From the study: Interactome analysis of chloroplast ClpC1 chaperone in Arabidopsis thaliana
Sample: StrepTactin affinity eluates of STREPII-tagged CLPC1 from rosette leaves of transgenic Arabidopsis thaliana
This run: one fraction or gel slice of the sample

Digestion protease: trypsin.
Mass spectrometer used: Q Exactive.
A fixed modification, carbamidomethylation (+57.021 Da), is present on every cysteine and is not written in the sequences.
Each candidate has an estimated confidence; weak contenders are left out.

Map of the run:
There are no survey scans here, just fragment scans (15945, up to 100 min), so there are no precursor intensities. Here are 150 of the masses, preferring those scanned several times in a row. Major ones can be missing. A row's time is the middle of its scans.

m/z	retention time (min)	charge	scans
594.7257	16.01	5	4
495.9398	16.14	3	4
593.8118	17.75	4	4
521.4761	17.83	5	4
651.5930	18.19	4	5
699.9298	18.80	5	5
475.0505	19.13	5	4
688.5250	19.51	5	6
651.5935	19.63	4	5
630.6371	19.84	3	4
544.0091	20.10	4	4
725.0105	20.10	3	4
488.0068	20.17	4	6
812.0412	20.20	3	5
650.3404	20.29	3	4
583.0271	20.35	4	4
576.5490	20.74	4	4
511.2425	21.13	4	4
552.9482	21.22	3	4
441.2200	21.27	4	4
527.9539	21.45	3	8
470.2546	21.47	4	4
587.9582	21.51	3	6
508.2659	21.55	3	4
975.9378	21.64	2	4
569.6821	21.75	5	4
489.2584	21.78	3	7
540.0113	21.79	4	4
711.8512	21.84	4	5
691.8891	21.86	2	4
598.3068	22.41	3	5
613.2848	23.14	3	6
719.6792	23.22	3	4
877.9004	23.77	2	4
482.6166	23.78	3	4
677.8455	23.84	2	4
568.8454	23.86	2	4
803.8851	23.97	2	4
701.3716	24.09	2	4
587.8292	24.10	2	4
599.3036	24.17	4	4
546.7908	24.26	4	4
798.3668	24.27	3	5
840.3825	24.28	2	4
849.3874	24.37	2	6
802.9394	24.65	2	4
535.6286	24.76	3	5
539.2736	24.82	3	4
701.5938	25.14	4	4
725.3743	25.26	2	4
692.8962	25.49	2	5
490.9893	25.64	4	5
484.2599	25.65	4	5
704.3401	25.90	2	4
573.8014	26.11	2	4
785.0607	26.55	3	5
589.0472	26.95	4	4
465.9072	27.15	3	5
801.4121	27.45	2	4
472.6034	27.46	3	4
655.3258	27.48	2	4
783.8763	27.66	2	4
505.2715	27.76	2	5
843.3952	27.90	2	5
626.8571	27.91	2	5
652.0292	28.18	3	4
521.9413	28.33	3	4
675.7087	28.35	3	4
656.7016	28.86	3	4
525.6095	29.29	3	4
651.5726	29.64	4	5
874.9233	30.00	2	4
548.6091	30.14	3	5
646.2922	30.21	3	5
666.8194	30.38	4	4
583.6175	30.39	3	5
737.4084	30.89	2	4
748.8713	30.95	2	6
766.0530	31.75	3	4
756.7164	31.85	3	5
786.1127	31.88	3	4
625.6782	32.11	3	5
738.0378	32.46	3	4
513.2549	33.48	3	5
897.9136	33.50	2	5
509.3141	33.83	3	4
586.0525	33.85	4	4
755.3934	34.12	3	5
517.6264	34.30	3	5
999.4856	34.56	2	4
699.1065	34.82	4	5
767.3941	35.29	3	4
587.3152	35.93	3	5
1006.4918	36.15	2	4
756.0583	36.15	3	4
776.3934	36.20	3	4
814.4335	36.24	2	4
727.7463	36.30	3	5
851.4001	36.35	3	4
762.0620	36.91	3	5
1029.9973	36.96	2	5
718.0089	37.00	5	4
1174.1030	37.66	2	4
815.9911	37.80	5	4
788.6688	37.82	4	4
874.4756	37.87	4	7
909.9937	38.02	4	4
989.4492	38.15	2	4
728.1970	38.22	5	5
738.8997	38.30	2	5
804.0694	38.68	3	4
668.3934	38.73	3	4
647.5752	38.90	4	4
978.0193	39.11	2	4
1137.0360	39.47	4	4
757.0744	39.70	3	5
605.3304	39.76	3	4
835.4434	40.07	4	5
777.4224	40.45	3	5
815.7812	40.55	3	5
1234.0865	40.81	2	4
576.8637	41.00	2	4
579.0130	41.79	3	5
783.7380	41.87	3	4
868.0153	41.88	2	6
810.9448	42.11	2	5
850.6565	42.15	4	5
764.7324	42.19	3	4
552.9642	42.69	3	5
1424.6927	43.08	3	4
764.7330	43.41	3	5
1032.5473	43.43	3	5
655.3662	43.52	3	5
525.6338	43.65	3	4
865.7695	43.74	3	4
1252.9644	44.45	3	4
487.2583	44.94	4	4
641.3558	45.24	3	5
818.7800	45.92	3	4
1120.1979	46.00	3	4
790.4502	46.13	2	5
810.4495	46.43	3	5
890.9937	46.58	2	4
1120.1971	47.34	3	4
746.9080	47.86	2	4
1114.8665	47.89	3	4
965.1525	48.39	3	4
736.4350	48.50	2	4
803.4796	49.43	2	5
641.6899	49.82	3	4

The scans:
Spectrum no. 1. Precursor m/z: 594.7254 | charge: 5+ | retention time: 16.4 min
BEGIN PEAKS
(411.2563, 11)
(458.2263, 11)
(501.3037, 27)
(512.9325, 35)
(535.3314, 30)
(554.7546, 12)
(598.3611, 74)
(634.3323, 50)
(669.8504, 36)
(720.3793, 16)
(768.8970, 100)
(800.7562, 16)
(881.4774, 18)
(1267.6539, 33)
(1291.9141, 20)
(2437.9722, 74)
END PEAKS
Fragment annotation:
y14++: 768.8970
y5: 598.3611
y11++: 634.3323
y12++: 669.8504
y14+++: 512.9325
y11: 1267.6539
b5-H2O: 535.3314
y4: 501.3037
y13++: 720.3793
internal-VTQE: 458.2263
Peptide: EVKPVPTKPVTQEPTAPKEDEAPPKEK
ID confidence: possible, 60%
Competing matches: none
Source protein: Protein TIC 62, chloroplastic (TIC62, Q8H0U5), if the peptide is right

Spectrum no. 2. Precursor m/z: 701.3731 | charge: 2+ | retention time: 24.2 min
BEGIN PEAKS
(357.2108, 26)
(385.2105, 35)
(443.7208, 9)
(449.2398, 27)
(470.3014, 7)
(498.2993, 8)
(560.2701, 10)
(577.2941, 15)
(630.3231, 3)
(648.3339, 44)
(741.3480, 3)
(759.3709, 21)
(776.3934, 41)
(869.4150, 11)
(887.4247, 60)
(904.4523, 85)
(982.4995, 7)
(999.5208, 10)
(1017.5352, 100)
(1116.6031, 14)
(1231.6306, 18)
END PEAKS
Fragment annotation:
y10: 1017.5352
y9: 904.4523
y9-NH3: 887.4247
y7: 648.3339
y8: 776.3934
b4: 385.2105
y5: 449.2398
y8-NH3: 759.3709
y12: 1231.6306
y6: 577.2941
y11: 1116.6031
y10-H2O: 999.5208
y6-NH3: 560.2701
y9-H2O++: 443.7208
b5: 498.2993
a5: 470.3014
y7-H2O: 630.3231
Peptide: GLDVIQQAQSGTGK
ID confidence: confident, 99%
Competing matches: none
Source protein: Eukaryotic initiation factor 4A-2 (TIF4A-2, P41377) (or a close relative)

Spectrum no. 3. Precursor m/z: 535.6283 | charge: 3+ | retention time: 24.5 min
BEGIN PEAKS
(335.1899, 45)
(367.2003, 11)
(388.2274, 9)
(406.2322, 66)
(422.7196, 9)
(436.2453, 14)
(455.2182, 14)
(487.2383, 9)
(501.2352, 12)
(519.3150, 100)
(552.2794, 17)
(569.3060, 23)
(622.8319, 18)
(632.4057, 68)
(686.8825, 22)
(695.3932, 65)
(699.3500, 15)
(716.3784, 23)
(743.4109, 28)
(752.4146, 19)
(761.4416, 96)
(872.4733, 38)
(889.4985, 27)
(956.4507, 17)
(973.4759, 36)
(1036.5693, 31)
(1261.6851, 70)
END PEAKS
Fragment annotation:
y5: 519.3150
y7: 761.4416
y11: 1261.6851
y6: 632.4057
y4: 406.2322
y12++: 695.3932
y3: 335.1899
y8-NH3: 872.4733
b8: 973.4759
y9: 1036.5693
y13-H2O++: 743.4109
y8: 889.4985
b6: 716.3784
b5: 569.3060
y12-NH3++: 686.8825
y13++: 752.4146
y11-NH3++: 622.8319
b5-NH3: 552.2794
b8-NH3: 956.4507
b6-NH3: 699.3500
y8-H2O++: 436.2453
b7++: 422.7196
b8++: 487.2383
Peptide: TNKPQFQEIIASTK
ID confidence: confident, 99%
Competing matches: none
Source protein: ATP synthase subunit alpha, chloroplastic (atpA, P56757)

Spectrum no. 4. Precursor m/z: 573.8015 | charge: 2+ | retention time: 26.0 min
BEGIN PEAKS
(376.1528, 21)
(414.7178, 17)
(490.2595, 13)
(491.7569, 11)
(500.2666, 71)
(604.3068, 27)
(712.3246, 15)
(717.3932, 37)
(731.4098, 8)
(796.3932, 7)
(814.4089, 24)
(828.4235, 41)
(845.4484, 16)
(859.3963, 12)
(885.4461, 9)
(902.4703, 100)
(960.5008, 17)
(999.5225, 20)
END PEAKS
Fragment annotation:
y8: 902.4703
y9++: 500.2666
y7-NH3: 828.4235
y6: 717.3932
y5: 604.3068
y9: 999.5225
y7-NH3++: 414.7178
y7: 845.4484
y4: 490.2595
b8: 859.3963
y9-NH3++: 491.7569
y8-NH3: 885.4461
Peptide: FPGQLNSDLR
ID confidence: confident, 99%
Competing matches: none
Source protein: Tubulin beta-7 chain (TUBB7, P29515) (or a close relative)

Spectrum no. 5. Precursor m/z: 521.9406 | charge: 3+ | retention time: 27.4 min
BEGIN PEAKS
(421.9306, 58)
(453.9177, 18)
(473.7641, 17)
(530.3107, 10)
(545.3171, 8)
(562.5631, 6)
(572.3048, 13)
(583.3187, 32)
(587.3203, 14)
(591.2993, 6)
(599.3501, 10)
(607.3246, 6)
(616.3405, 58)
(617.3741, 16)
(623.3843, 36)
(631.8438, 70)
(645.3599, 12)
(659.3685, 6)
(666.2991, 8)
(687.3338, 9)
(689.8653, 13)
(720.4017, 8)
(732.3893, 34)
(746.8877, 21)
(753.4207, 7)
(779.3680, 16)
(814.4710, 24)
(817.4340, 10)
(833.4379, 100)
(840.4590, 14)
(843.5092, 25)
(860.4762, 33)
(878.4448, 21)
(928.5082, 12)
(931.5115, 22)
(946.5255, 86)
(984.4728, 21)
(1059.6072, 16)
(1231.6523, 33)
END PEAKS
Fragment annotation:
y7: 833.4379
y8: 946.5255
y6: 732.3893
y11: 1231.6523
y14++: 746.8877
y8++: 473.7641
y9: 1059.6072
y12++: 689.8653
y8-H2O: 928.5082
y5-H2O: 599.3501
y9++: 530.3107
y11-H2O++: 607.3246
Peptide: AGGFGDILTDQKVDK
ID confidence: confident, 99%
Competing matches: none
Source protein: 6-phosphogluconate dehydrogenase, decarboxylating 2 (PGD2, Q9FWA3)

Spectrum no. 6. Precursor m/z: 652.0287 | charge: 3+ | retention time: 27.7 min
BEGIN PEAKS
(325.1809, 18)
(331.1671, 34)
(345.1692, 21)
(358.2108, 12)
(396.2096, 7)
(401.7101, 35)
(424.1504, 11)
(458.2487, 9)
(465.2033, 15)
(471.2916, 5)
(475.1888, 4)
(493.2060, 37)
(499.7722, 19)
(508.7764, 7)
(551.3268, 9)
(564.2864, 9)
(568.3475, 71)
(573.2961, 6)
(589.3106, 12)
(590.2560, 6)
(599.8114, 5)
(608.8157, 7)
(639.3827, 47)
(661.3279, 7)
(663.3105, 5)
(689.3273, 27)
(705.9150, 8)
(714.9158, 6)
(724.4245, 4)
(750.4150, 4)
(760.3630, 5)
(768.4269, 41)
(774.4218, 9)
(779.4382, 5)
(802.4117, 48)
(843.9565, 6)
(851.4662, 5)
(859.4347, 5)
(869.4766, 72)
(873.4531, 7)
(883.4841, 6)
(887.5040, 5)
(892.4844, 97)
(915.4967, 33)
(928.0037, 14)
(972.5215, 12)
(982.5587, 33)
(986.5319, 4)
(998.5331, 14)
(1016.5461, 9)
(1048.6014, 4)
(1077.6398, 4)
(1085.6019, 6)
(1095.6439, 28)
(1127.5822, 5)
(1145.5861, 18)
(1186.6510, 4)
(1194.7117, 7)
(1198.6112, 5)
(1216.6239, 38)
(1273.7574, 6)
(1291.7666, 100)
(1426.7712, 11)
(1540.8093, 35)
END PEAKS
Fragment annotation:
y12: 1291.7666
y16++: 892.4844
y8: 869.4766
y5: 568.3475
y6: 639.3827
y7: 768.4269
internal-PEEH: 493.2060
y9: 982.5587
y10: 1095.6439
internal-PEEHPV: 689.3273
y17++: 928.0037
b9: 972.5215
y3: 358.2108
y13-H2O++: 705.9150
y11: 1194.7117
y12-H2O: 1273.7574
b10: 1085.6019
y16-H2O++: 883.4841
internal-PEEHP: 590.2560
y15++: 843.9565
y13++: 714.9158
b6: 663.3105
y14++: 779.4382
b8: 859.4347
y8-H2O: 851.4662
y4: 471.2916
b7: 760.3630
y7-H2O: 750.4150
b11: 1186.6510
y10-H2O: 1077.6398
Peptide: VAPEEHPVLLTEAPLNPK
ID confidence: confident, 99%
Competing matches: none
Source protein: Actin-7 (ACT7, P53492) (or a close relative)

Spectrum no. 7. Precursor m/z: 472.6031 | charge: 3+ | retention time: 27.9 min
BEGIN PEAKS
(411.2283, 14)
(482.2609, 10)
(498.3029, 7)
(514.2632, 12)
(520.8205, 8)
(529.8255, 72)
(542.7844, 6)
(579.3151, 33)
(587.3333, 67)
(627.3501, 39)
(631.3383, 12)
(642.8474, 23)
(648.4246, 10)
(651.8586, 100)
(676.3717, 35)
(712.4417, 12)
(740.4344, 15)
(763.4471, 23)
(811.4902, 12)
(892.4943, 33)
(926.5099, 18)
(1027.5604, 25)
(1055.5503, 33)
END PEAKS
Fragment annotation:
y11++: 651.8586
y9++: 529.8255
y10++: 587.3333
b5: 627.3501
y6: 676.3717
y5: 579.3151
y11-H2O++: 642.8474
b6: 740.4344
y3: 411.2283
internal-EDLR: 514.2632
a6: 712.4417
y4: 482.2609
y9-H2O++: 520.8205
internal-DLRI: 498.3029
Peptide: LEDLRIPPAYTK
ID confidence: confident, 99%
Competing matches: none
Source protein: Ribulose bisphosphate carboxylase large chain (rbcL, O03042)

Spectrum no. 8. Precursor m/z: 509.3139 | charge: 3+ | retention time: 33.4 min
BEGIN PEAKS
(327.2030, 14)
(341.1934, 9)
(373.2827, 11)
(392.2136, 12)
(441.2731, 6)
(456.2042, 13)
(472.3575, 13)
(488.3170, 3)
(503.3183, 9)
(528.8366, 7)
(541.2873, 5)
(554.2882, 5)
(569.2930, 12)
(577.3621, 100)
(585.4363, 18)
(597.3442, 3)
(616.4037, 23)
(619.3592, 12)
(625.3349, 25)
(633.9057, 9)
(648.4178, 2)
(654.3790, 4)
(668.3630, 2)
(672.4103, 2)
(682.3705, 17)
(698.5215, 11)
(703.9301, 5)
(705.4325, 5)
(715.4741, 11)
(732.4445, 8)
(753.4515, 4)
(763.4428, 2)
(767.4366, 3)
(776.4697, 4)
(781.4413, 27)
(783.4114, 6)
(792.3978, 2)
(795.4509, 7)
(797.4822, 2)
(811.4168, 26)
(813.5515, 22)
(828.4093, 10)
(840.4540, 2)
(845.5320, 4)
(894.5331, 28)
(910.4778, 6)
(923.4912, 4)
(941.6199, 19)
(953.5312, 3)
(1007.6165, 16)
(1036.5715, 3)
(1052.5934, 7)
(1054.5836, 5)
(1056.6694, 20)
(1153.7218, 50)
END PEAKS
Fragment annotation:
y10++: 577.3621
y10: 1153.7218
y7: 813.5515
y9: 1056.6694
y5: 585.4363
y4: 472.3575
internal-PDKDI: 569.2930
y3: 373.2827
y6: 698.5215
b8: 828.4093
y11++: 633.9057
y9++: 528.8366
internal-DILV: 441.2731
b10: 1054.5836
y13-H2O++: 703.9301
b9-H2O: 923.4912
b10-H2O: 1036.5715
Peptide: TGTIPDKDILVLIK
ID confidence: confident, 99%
Competing matches: none
Source protein: S-adenosylmethionine synthase 3 (METK3, Q9SJL8)

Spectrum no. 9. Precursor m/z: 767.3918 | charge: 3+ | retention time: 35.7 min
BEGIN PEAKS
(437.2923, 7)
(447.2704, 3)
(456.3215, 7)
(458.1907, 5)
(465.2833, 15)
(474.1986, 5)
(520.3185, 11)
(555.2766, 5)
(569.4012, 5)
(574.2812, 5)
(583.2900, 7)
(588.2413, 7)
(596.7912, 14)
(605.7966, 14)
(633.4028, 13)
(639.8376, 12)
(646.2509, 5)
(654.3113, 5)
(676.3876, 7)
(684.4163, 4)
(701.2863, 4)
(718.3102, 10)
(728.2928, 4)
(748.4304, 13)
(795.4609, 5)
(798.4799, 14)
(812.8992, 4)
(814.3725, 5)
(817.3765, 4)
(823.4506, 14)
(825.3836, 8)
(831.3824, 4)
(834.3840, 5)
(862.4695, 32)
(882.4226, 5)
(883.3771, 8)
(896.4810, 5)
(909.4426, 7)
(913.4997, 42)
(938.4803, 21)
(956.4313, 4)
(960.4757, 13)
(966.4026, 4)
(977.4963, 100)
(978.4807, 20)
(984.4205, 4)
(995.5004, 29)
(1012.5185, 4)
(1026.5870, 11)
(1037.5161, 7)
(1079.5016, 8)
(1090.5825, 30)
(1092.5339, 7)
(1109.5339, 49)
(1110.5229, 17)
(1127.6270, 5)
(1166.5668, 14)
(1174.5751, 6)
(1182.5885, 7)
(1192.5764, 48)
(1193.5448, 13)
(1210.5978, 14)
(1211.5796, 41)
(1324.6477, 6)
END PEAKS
Fragment annotation:
y8: 977.4963
b10: 1109.5339
b11-H2O: 1192.5764
y8-CH4SO: 913.4997
y7: 862.4695
y9: 1090.5825
b9: 995.5004
b8: 938.4803
b9-NH3: 978.4807
b4: 465.2833
b7: 823.4506
b11++: 605.7966
y7-CH4SO: 798.4799
b11-H2O++: 596.7912
b11: 1210.5978
y5: 633.4028
y8-NH3: 960.4757
b11-NH3: 1193.5448
y6: 748.4304
y4: 520.3185
y9-CH4SO: 1026.5870
b15-H2O++: 825.3836
a4: 437.2923
b6: 676.3876
a11: 1182.5885
y16-H2O++: 909.4426
y18++: 1037.5161
y4-CH4SO: 456.3215
internal-LDND: 458.1907
b15++: 834.3840
y5-CH4SO: 569.4012
internal-PNFN(deam): 474.1986
b10++: 555.2766
b16-NH3++: 882.4226
y14++: 812.8992
b4-H2O: 447.2704
Peptide: IITHPNFN(deam)GNTLDNDIM(ox)LIK
ID confidence: confident, 99%
Competing matches: none
Source protein: Trypsin (P00761, Sus scrofa), a common contaminant

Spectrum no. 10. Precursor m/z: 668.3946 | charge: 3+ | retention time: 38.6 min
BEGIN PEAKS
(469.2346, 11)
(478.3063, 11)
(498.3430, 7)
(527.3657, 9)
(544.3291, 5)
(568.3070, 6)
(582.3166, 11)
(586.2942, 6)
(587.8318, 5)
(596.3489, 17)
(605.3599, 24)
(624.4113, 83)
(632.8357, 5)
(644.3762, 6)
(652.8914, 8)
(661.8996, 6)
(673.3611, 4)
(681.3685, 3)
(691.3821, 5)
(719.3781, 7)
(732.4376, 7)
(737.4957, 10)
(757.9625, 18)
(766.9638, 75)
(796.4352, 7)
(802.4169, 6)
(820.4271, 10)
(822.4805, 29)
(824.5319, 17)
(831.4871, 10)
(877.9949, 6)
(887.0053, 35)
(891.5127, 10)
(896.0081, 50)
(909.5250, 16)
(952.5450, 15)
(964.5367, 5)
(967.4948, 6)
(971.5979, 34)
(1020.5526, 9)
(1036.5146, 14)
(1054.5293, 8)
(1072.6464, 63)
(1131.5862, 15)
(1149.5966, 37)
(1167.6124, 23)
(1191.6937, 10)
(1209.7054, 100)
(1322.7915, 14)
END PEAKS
Fragment annotation:
y11: 1209.7054
y6: 624.4113
y14++: 766.9638
y10: 1072.6464
y16++: 896.0081
y16-H2O++: 887.0053
y9: 971.5979
y15-H2O++: 822.4805
y11++: 605.3599
y14-H2O++: 757.9625
y8: 824.5319
y11-H2O++: 596.3489
y17++: 952.5450
y12: 1322.7915
internal-IEEP: 469.2346
internal-PPALV: 478.3063
y15++: 831.4871
y11-H2O: 1191.6937
y7: 737.4957
y5: 527.3657
y12-H2O++: 652.8914
y12++: 661.8996
b5: 568.3070
b12-H2O++: 681.3685
Peptide: VIEEPLIHTFSLPPALVK
ID confidence: confident, 99%
Competing matches: none
Source protein: Allene oxide synthase, chloroplastic (CYP74A, Q96242)

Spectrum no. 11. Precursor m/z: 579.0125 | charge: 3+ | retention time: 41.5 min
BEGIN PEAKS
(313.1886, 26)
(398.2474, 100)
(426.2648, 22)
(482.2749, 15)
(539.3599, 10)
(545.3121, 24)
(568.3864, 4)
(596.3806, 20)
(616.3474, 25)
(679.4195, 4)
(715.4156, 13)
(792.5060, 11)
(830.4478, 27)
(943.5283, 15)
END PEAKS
Fragment annotation:
y4: 398.2474
y8: 830.4478
b3: 313.1886
y6: 616.3474
y5: 545.3121
b6: 596.3806
y9: 943.5283
y7: 715.4156
b8: 792.5060
b5: 539.3599
a6: 568.3864
Peptide: IAQIIGPVLDVAFPPGK
ID confidence: confident, 99%
Competing matches: none
Source protein: ATP synthase subunit beta, chloroplastic (atpB, P19366)

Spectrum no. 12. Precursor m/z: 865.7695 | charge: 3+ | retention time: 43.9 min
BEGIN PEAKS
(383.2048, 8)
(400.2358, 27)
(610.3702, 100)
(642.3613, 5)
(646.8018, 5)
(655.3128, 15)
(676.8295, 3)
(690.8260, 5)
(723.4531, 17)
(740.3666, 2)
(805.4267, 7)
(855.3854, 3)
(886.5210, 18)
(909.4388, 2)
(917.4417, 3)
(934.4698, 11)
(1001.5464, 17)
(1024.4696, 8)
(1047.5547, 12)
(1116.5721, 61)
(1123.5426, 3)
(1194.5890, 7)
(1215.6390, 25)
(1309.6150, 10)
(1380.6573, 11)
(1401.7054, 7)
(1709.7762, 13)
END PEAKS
Fragment annotation:
y5: 610.3702
y9: 1116.5721
y3: 400.2358
y10: 1215.6390
y7: 886.5210
y8: 1001.5464
y6: 723.4531
b10++: 655.3128
b14: 1709.7762
b8: 1047.5547
b7: 934.4698
b11: 1380.6573
b10: 1309.6150
y3-NH3: 383.2048
y12: 1401.7054
b9: 1194.5890
b6: 805.4267
b10-NH3++: 646.8018
b5: 642.3613
b11++: 690.8260
b14++: 855.3854
b7-NH3: 917.4417
b12++: 740.3666
Peptide: WVDKIYELM(ox)DAVDDYIPIPQR
ID confidence: confident, 99%
Competing matches: none
Source protein: Elongation factor Tu, chloroplastic (TUFA, P17745)

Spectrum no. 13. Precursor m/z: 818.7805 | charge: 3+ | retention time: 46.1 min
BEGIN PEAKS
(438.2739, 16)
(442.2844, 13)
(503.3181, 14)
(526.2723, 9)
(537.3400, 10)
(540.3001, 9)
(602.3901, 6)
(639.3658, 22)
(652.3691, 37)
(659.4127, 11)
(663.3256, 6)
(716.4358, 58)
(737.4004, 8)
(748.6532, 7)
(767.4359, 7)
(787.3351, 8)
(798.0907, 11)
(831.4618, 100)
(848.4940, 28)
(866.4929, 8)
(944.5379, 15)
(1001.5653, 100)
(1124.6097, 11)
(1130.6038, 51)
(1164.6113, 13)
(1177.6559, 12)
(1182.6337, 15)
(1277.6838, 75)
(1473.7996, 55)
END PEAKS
Fragment annotation:
y9: 831.4618
y11: 1001.5653
y13: 1277.6838
y8: 716.4358
y15: 1473.7996
y12: 1130.6038
internal-PIVQVD: 652.3691
b8-H2O: 848.4940
b6: 639.3658
internal-PIVQ: 438.2739
y10: 944.5379
y5: 503.3181
b11: 1177.6559
y7: 659.4127
internal-PIVQV: 537.3400
b5: 540.3001
b8: 866.4929
y15++: 737.4004
b7: 767.4359
y6: 602.3901
Peptide: SEIPIVQVDPVFEGLDGGVGSLVK
ID confidence: confident, 99%
Competing matches: none
Source protein: 5'-adenylylsulfate reductase 2, chloroplastic (APR2, P92981)

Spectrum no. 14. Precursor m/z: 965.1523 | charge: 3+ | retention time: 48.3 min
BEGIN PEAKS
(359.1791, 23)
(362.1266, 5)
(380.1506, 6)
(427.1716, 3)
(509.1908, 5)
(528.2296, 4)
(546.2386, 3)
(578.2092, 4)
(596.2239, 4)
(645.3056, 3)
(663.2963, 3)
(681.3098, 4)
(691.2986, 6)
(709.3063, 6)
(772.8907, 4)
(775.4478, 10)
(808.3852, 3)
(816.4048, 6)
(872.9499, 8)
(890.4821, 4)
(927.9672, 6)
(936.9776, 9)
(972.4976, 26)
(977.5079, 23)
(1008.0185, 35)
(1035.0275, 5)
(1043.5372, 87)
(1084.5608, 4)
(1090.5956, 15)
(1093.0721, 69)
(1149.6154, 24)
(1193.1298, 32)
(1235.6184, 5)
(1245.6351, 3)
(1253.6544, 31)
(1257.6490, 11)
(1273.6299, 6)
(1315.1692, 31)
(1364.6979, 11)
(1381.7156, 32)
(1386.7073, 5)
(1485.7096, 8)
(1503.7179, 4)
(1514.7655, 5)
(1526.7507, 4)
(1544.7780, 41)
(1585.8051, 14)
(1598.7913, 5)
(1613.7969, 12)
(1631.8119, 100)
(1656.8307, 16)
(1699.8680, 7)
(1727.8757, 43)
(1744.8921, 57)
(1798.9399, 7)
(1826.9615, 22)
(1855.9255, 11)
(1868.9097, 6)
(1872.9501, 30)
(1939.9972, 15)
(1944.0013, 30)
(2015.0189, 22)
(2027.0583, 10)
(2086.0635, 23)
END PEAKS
Fragment annotation:
y13: 1631.8119
y18++: 1043.5372
y19++: 1093.0721
y14: 1744.8921
y14-NH3: 1727.8757
y12: 1544.7780
y17++: 1008.0185
y11: 1381.7156
y21++: 1193.1298
y23++: 1315.1692
y10: 1253.6544
y16: 1944.0013
y15: 1872.9501
y16++: 972.4976
y20++: 1149.6154
y18: 2086.0635
y8: 977.5079
y17: 2015.0189
y9: 1090.5956
y13-H2O: 1613.7969
y11-NH3: 1364.6979
y22++: 1257.6490
y15-NH3: 1855.9255
y6: 775.4478
y15++: 936.9776
y14++: 872.9499
y15-H2O++: 927.9672
y13++: 816.4048
b6-H2O: 691.2986
b3: 380.1506
b6: 709.3063
b4: 509.1908
y18-NH3++: 1035.0275
y19-NH3++: 1084.5608
y7: 890.4821
y12++: 772.8907
b5: 596.2239
b5-H2O: 578.2092
a6: 681.3098
y12-H2O: 1526.7507
b7: 808.3852
Peptide: YTDESLVAAAQLSYQYISDRFLPDK
ID confidence: confident, 99%
Competing matches: none
Source protein: Chaperone protein ClpC1, chloroplastic (CLPC1, Q9FI56)

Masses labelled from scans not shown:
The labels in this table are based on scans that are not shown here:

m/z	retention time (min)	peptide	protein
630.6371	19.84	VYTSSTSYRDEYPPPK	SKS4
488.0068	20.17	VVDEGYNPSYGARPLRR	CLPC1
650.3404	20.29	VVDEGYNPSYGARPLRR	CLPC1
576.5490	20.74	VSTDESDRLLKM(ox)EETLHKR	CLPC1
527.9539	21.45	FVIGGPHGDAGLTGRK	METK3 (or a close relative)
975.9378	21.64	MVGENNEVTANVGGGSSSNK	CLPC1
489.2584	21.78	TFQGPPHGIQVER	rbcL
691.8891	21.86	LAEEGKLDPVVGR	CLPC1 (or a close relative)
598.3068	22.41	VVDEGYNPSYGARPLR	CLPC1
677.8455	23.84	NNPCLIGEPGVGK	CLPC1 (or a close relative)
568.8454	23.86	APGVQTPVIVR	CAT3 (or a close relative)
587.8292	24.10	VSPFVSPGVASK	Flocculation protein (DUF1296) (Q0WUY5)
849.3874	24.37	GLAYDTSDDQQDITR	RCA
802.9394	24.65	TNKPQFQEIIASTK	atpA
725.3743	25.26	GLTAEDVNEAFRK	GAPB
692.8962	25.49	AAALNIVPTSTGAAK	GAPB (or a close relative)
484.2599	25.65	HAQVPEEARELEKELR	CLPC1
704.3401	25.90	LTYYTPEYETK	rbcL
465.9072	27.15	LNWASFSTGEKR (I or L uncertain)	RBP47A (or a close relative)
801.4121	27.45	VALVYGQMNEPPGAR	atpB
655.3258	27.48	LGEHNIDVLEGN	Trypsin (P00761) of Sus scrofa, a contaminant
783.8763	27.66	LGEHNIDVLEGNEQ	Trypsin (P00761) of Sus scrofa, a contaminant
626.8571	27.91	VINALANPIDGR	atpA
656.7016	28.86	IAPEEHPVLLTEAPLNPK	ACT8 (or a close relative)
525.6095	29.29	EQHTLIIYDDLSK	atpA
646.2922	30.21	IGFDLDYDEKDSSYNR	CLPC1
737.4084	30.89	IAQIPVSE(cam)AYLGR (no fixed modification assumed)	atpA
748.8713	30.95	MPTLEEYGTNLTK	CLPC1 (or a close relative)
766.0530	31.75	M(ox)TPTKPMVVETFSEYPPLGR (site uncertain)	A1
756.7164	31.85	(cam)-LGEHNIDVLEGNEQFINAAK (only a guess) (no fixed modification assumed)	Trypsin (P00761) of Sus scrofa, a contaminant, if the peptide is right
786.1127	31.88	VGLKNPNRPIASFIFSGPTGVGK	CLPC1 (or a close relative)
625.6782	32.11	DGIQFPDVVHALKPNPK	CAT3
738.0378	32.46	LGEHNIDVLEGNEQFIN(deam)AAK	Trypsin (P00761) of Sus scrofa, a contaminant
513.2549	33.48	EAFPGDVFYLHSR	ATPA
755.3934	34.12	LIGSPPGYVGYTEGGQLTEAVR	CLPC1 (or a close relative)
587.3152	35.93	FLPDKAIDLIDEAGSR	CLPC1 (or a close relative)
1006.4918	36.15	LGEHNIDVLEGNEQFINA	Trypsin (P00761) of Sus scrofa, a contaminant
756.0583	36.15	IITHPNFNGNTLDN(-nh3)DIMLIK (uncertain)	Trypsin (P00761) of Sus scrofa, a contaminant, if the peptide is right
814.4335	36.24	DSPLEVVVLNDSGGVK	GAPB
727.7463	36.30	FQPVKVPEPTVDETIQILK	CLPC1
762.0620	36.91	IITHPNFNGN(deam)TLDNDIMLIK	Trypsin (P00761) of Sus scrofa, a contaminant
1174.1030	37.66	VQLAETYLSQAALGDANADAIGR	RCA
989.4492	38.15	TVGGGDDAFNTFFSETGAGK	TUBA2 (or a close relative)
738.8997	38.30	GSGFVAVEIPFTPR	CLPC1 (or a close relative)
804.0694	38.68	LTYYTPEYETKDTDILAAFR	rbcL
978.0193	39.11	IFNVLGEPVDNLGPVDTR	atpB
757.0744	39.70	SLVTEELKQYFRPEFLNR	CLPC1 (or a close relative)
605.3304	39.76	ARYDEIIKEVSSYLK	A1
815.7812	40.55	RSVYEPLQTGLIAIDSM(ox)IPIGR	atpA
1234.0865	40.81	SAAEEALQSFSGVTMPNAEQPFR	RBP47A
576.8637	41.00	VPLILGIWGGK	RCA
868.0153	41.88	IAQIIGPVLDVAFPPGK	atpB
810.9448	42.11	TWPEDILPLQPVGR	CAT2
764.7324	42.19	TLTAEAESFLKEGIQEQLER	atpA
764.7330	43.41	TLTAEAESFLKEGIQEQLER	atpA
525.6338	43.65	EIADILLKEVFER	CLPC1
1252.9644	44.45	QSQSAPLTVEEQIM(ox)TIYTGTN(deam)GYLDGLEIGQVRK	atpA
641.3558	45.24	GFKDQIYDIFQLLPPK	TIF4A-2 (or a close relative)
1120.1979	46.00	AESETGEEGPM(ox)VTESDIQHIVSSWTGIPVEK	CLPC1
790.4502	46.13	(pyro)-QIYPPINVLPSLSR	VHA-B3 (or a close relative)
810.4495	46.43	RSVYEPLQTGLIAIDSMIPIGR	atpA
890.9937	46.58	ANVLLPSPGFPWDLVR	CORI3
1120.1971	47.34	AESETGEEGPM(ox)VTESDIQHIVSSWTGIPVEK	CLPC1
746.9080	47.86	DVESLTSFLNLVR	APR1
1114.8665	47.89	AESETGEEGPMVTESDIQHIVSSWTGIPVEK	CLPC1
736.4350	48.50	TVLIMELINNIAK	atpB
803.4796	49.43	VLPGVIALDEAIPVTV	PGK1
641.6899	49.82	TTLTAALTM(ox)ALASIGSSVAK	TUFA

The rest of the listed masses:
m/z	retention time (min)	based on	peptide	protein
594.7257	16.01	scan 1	EVKPVPTKPVTQEPTAPKEDEAPPKEK (uncertain)	TIC62, if the peptide is right
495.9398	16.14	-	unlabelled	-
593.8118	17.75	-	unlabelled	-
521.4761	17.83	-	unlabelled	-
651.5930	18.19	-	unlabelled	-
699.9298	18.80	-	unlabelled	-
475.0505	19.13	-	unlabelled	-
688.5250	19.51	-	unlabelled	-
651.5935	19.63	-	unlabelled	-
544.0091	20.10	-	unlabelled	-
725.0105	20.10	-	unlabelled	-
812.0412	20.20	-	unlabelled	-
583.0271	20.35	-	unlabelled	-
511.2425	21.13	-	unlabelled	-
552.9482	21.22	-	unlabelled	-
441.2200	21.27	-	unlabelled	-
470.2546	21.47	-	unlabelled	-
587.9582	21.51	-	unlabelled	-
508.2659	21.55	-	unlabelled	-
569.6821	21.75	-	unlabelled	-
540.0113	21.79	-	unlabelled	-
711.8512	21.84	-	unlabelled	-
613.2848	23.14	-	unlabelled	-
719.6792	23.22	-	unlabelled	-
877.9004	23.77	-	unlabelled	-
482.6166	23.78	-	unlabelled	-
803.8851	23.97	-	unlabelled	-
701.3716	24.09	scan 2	GLDVIQQAQSGTGK	TIF4A-2 (or a close relative)
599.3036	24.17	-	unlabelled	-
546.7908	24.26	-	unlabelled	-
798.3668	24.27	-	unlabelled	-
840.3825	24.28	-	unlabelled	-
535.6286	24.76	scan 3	TNKPQFQEIIASTK	atpA
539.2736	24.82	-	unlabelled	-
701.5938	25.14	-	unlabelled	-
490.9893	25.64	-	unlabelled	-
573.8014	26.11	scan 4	FPGQLNSDLR	TUBB7 (or a close relative)
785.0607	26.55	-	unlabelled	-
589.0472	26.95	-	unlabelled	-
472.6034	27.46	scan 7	LEDLRIPPAYTK	rbcL
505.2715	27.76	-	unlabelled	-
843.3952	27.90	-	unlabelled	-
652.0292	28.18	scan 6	VAPEEHPVLLTEAPLNPK	ACT7 (or a close relative)
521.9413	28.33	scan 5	AGGFGDILTDQKVDK	PGD2
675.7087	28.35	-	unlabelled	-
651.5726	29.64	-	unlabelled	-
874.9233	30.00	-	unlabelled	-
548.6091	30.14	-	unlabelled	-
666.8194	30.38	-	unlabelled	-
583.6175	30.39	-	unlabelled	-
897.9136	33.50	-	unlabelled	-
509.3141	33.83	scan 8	TGTIPDKDILVLIK	METK3
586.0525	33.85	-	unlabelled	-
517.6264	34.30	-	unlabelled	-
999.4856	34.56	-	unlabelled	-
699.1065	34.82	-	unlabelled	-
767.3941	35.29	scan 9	IITHPNFN(deam)GNTLDNDIM(ox)LIK	Trypsin (P00761) of Sus scrofa, a contaminant
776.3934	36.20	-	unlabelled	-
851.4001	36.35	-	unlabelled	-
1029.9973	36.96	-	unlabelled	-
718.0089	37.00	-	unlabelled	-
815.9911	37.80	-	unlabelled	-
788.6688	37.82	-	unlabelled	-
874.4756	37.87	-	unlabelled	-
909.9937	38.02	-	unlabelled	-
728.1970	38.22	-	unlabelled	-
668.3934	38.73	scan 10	VIEEPLIHTFSLPPALVK	CYP74A
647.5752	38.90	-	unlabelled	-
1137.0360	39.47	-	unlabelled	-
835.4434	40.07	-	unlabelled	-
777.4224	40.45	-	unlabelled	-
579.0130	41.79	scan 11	IAQIIGPVLDVAFPPGK	atpB
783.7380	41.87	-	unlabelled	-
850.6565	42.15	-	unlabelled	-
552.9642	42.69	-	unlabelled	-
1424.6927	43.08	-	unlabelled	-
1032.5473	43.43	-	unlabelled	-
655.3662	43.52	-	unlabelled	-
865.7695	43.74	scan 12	WVDKIYELM(ox)DAVDDYIPIPQR	TUFA
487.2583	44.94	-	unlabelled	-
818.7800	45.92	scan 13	SEIPIVQVDPVFEGLDGGVGSLVK	APR2
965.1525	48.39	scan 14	YTDESLVAAAQLSYQYISDRFLPDK	CLPC1

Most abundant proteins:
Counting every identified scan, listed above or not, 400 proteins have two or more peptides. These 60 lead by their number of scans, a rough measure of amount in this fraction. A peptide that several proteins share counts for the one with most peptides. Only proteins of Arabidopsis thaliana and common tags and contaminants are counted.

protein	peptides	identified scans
Chaperone protein ClpC1, chloroplastic (CLPC1, Q9FI56)	109	914
ATP synthase subunit alpha, chloroplastic (atpA, P56757)	36	150
Ribulose bisphosphate carboxylase large chain (rbcL, O03042)	36	132
Ribulose bisphosphate carboxylase/oxygenase activase, chloroplastic (RCA, P10896)	26	113
Trypsin (P00761, Sus scrofa), a common contaminant	23	91
Elongation factor Tu, chloroplastic (TUFA, P17745)	25	85
ATP synthase subunit beta, chloroplastic (atpB, P19366)	25	84
Catalase-3 (CAT3, Q42547)	19	73
Tubulin beta-7 chain (TUBB7, P29515)	24	70
Elongation factor 1-alpha 1 (A1, P0DH99)	22	69
Polyadenylate-binding protein RBP47A (RBP47A, F4I3B3)	14	63
5'-adenylylsulfate reductase 2, chloroplastic (APR2, P92981)	21	51
Eukaryotic initiation factor 4A-2 (TIF4A-2, P41377)	13	51
Phosphoglycerate kinase 1, chloroplastic (PGK1, Q9LD57)	21	50
Glutamate--glyoxylate aminotransferase 1 (GGAT1, Q9LR30)	24	49
Tubulin alpha-2 chain (TUBA2, B9DGT7)	18	48
Glutamine synthetase, chloroplastic/mitochondrial (GLN2, Q43127)	19	47
Beta-amylase 3, chloroplastic (BAM3, O23553)	22	42
Transketolase-1, chloroplastic (TKL-1, Q8RWV0)	20	38
V-type proton ATPase subunit B3 (VHA-B3, Q8W4E2) (or a close relative)	18	37
ATP synthase subunit alpha, mitochondrial (ATPA, P92549)	18	37
Actin-7 (ACT7, P53492)	12	36
Tubulin beta-5 chain (TUBB5, P29513)	12	34
Flocculation protein (DUF1296) (At3g07660, Q0WUY5)	13	32
Trigger factor-like protein TIG, Chloroplastic (TIG, Q8S9L5)	20	31
Serine hydroxymethyltransferase 1, mitochondrial (SHM1, Q9SZJ5)	19	31
Glyceraldehyde-3-phosphate dehydrogenase GAPB, chloroplastic (GAPB, P25857)	14	31
Adenosylhomocysteinase 1 (SAHH1, O23255)	18	30
3-oxoacyl-[acyl-carrier-protein] synthase I, chloroplastic (KAS1, P52410)	17	30
Biotin carboxylase, chloroplastic (CAC2, O04983)	15	30
5'-adenylylsulfate reductase 1, chloroplastic (APR1, P92979)	11	30
Chaperonin 60 subunit beta 2, chloroplastic (CPN60B2, Q9LJE4)	19	28
Fe-S cluster assembly factor HCF101, chloroplastic (HCF101, Q6STH5)	18	27
Alanine-tRNA ligase, putative (DUF760) (At1g48450, Q9LP80)	15	27
S-adenosylmethionine synthase 3 (METK3, Q9SJL8)	15	26
26S proteasome regulatory subunit 6B homolog (RPT3, Q9SEI4)	12	26
Allene oxide synthase, chloroplastic (CYP74A, Q96242)	17	25
Chaperonin 60 subunit alpha 1, chloroplastic (CPN60A1, P21238)	15	25
ATP sulfurylase 1, chloroplastic (APS1, Q9LIK9)	13	25
At4g22010 (SKS4, O65449)	11	25
26S proteasome regulatory subunit 6A homolog A (RPT5A, Q9SEI2)	14	24
Heat shock 70 kDa protein 6, chloroplastic (HSP70-6, Q9STW6)	17	23
26S proteasome regulatory subunit 4 homolog A (RPT2A, Q9SZD4) (or a close relative)	11	23
Pentatricopeptide repeat-containing protein At1g02150 (At1g02150, Q8LPS6)	12	22
Serine hydroxymethyltransferase 4 (SHM4, O23254)	13	21
Catalase-2 (CAT2, P25819)	6	21
Phosphoethanolamine N-methyltransferase 2 (NMT2, Q944H0)	13	19
UPF0496 protein At3g28290 (At3g28290, P0DI78)	12	19
Bifunctional enolase 2/transcriptional activator (ENO2, P25696)	12	18
Glutamate decarboxylase 2 (GAD2, Q42472)	10	18
Cell division control protein 48 homolog A (CDC48A, P54609)	14	17
UDP-glucose 6-dehydrogenase 2 (UGD2, Q9LIA8)	12	17
3-isopropylmalate dehydratase large subunit, chloroplastic (IIL1, Q94AR8)	11	17
Putative elongation factor TypA-like SVR3, chloroplastic (SVR3, F4K410)	10	17
Phospho-2-dehydro-3-deoxyheptonate aldolase 2, chloroplastic (DHS2, Q00218)	10	17
Phospho-2-dehydro-3-deoxyheptonate aldolase (At1g22410, Q9SK84)	9	17
26S proteasome regulatory subunit 8 homolog A (RPT6A, Q9C5U3)	12	16
26S proteasome non-ATPase regulatory subunit 3 homolog A (RPN3A, Q9LNU4)	12	16
Galactokinase (GAL1, Q9SEE5)	11	16
26S proteasome non-ATPase regulatory subunit 12 homolog A (RPN5A, Q9FIB6)	11	16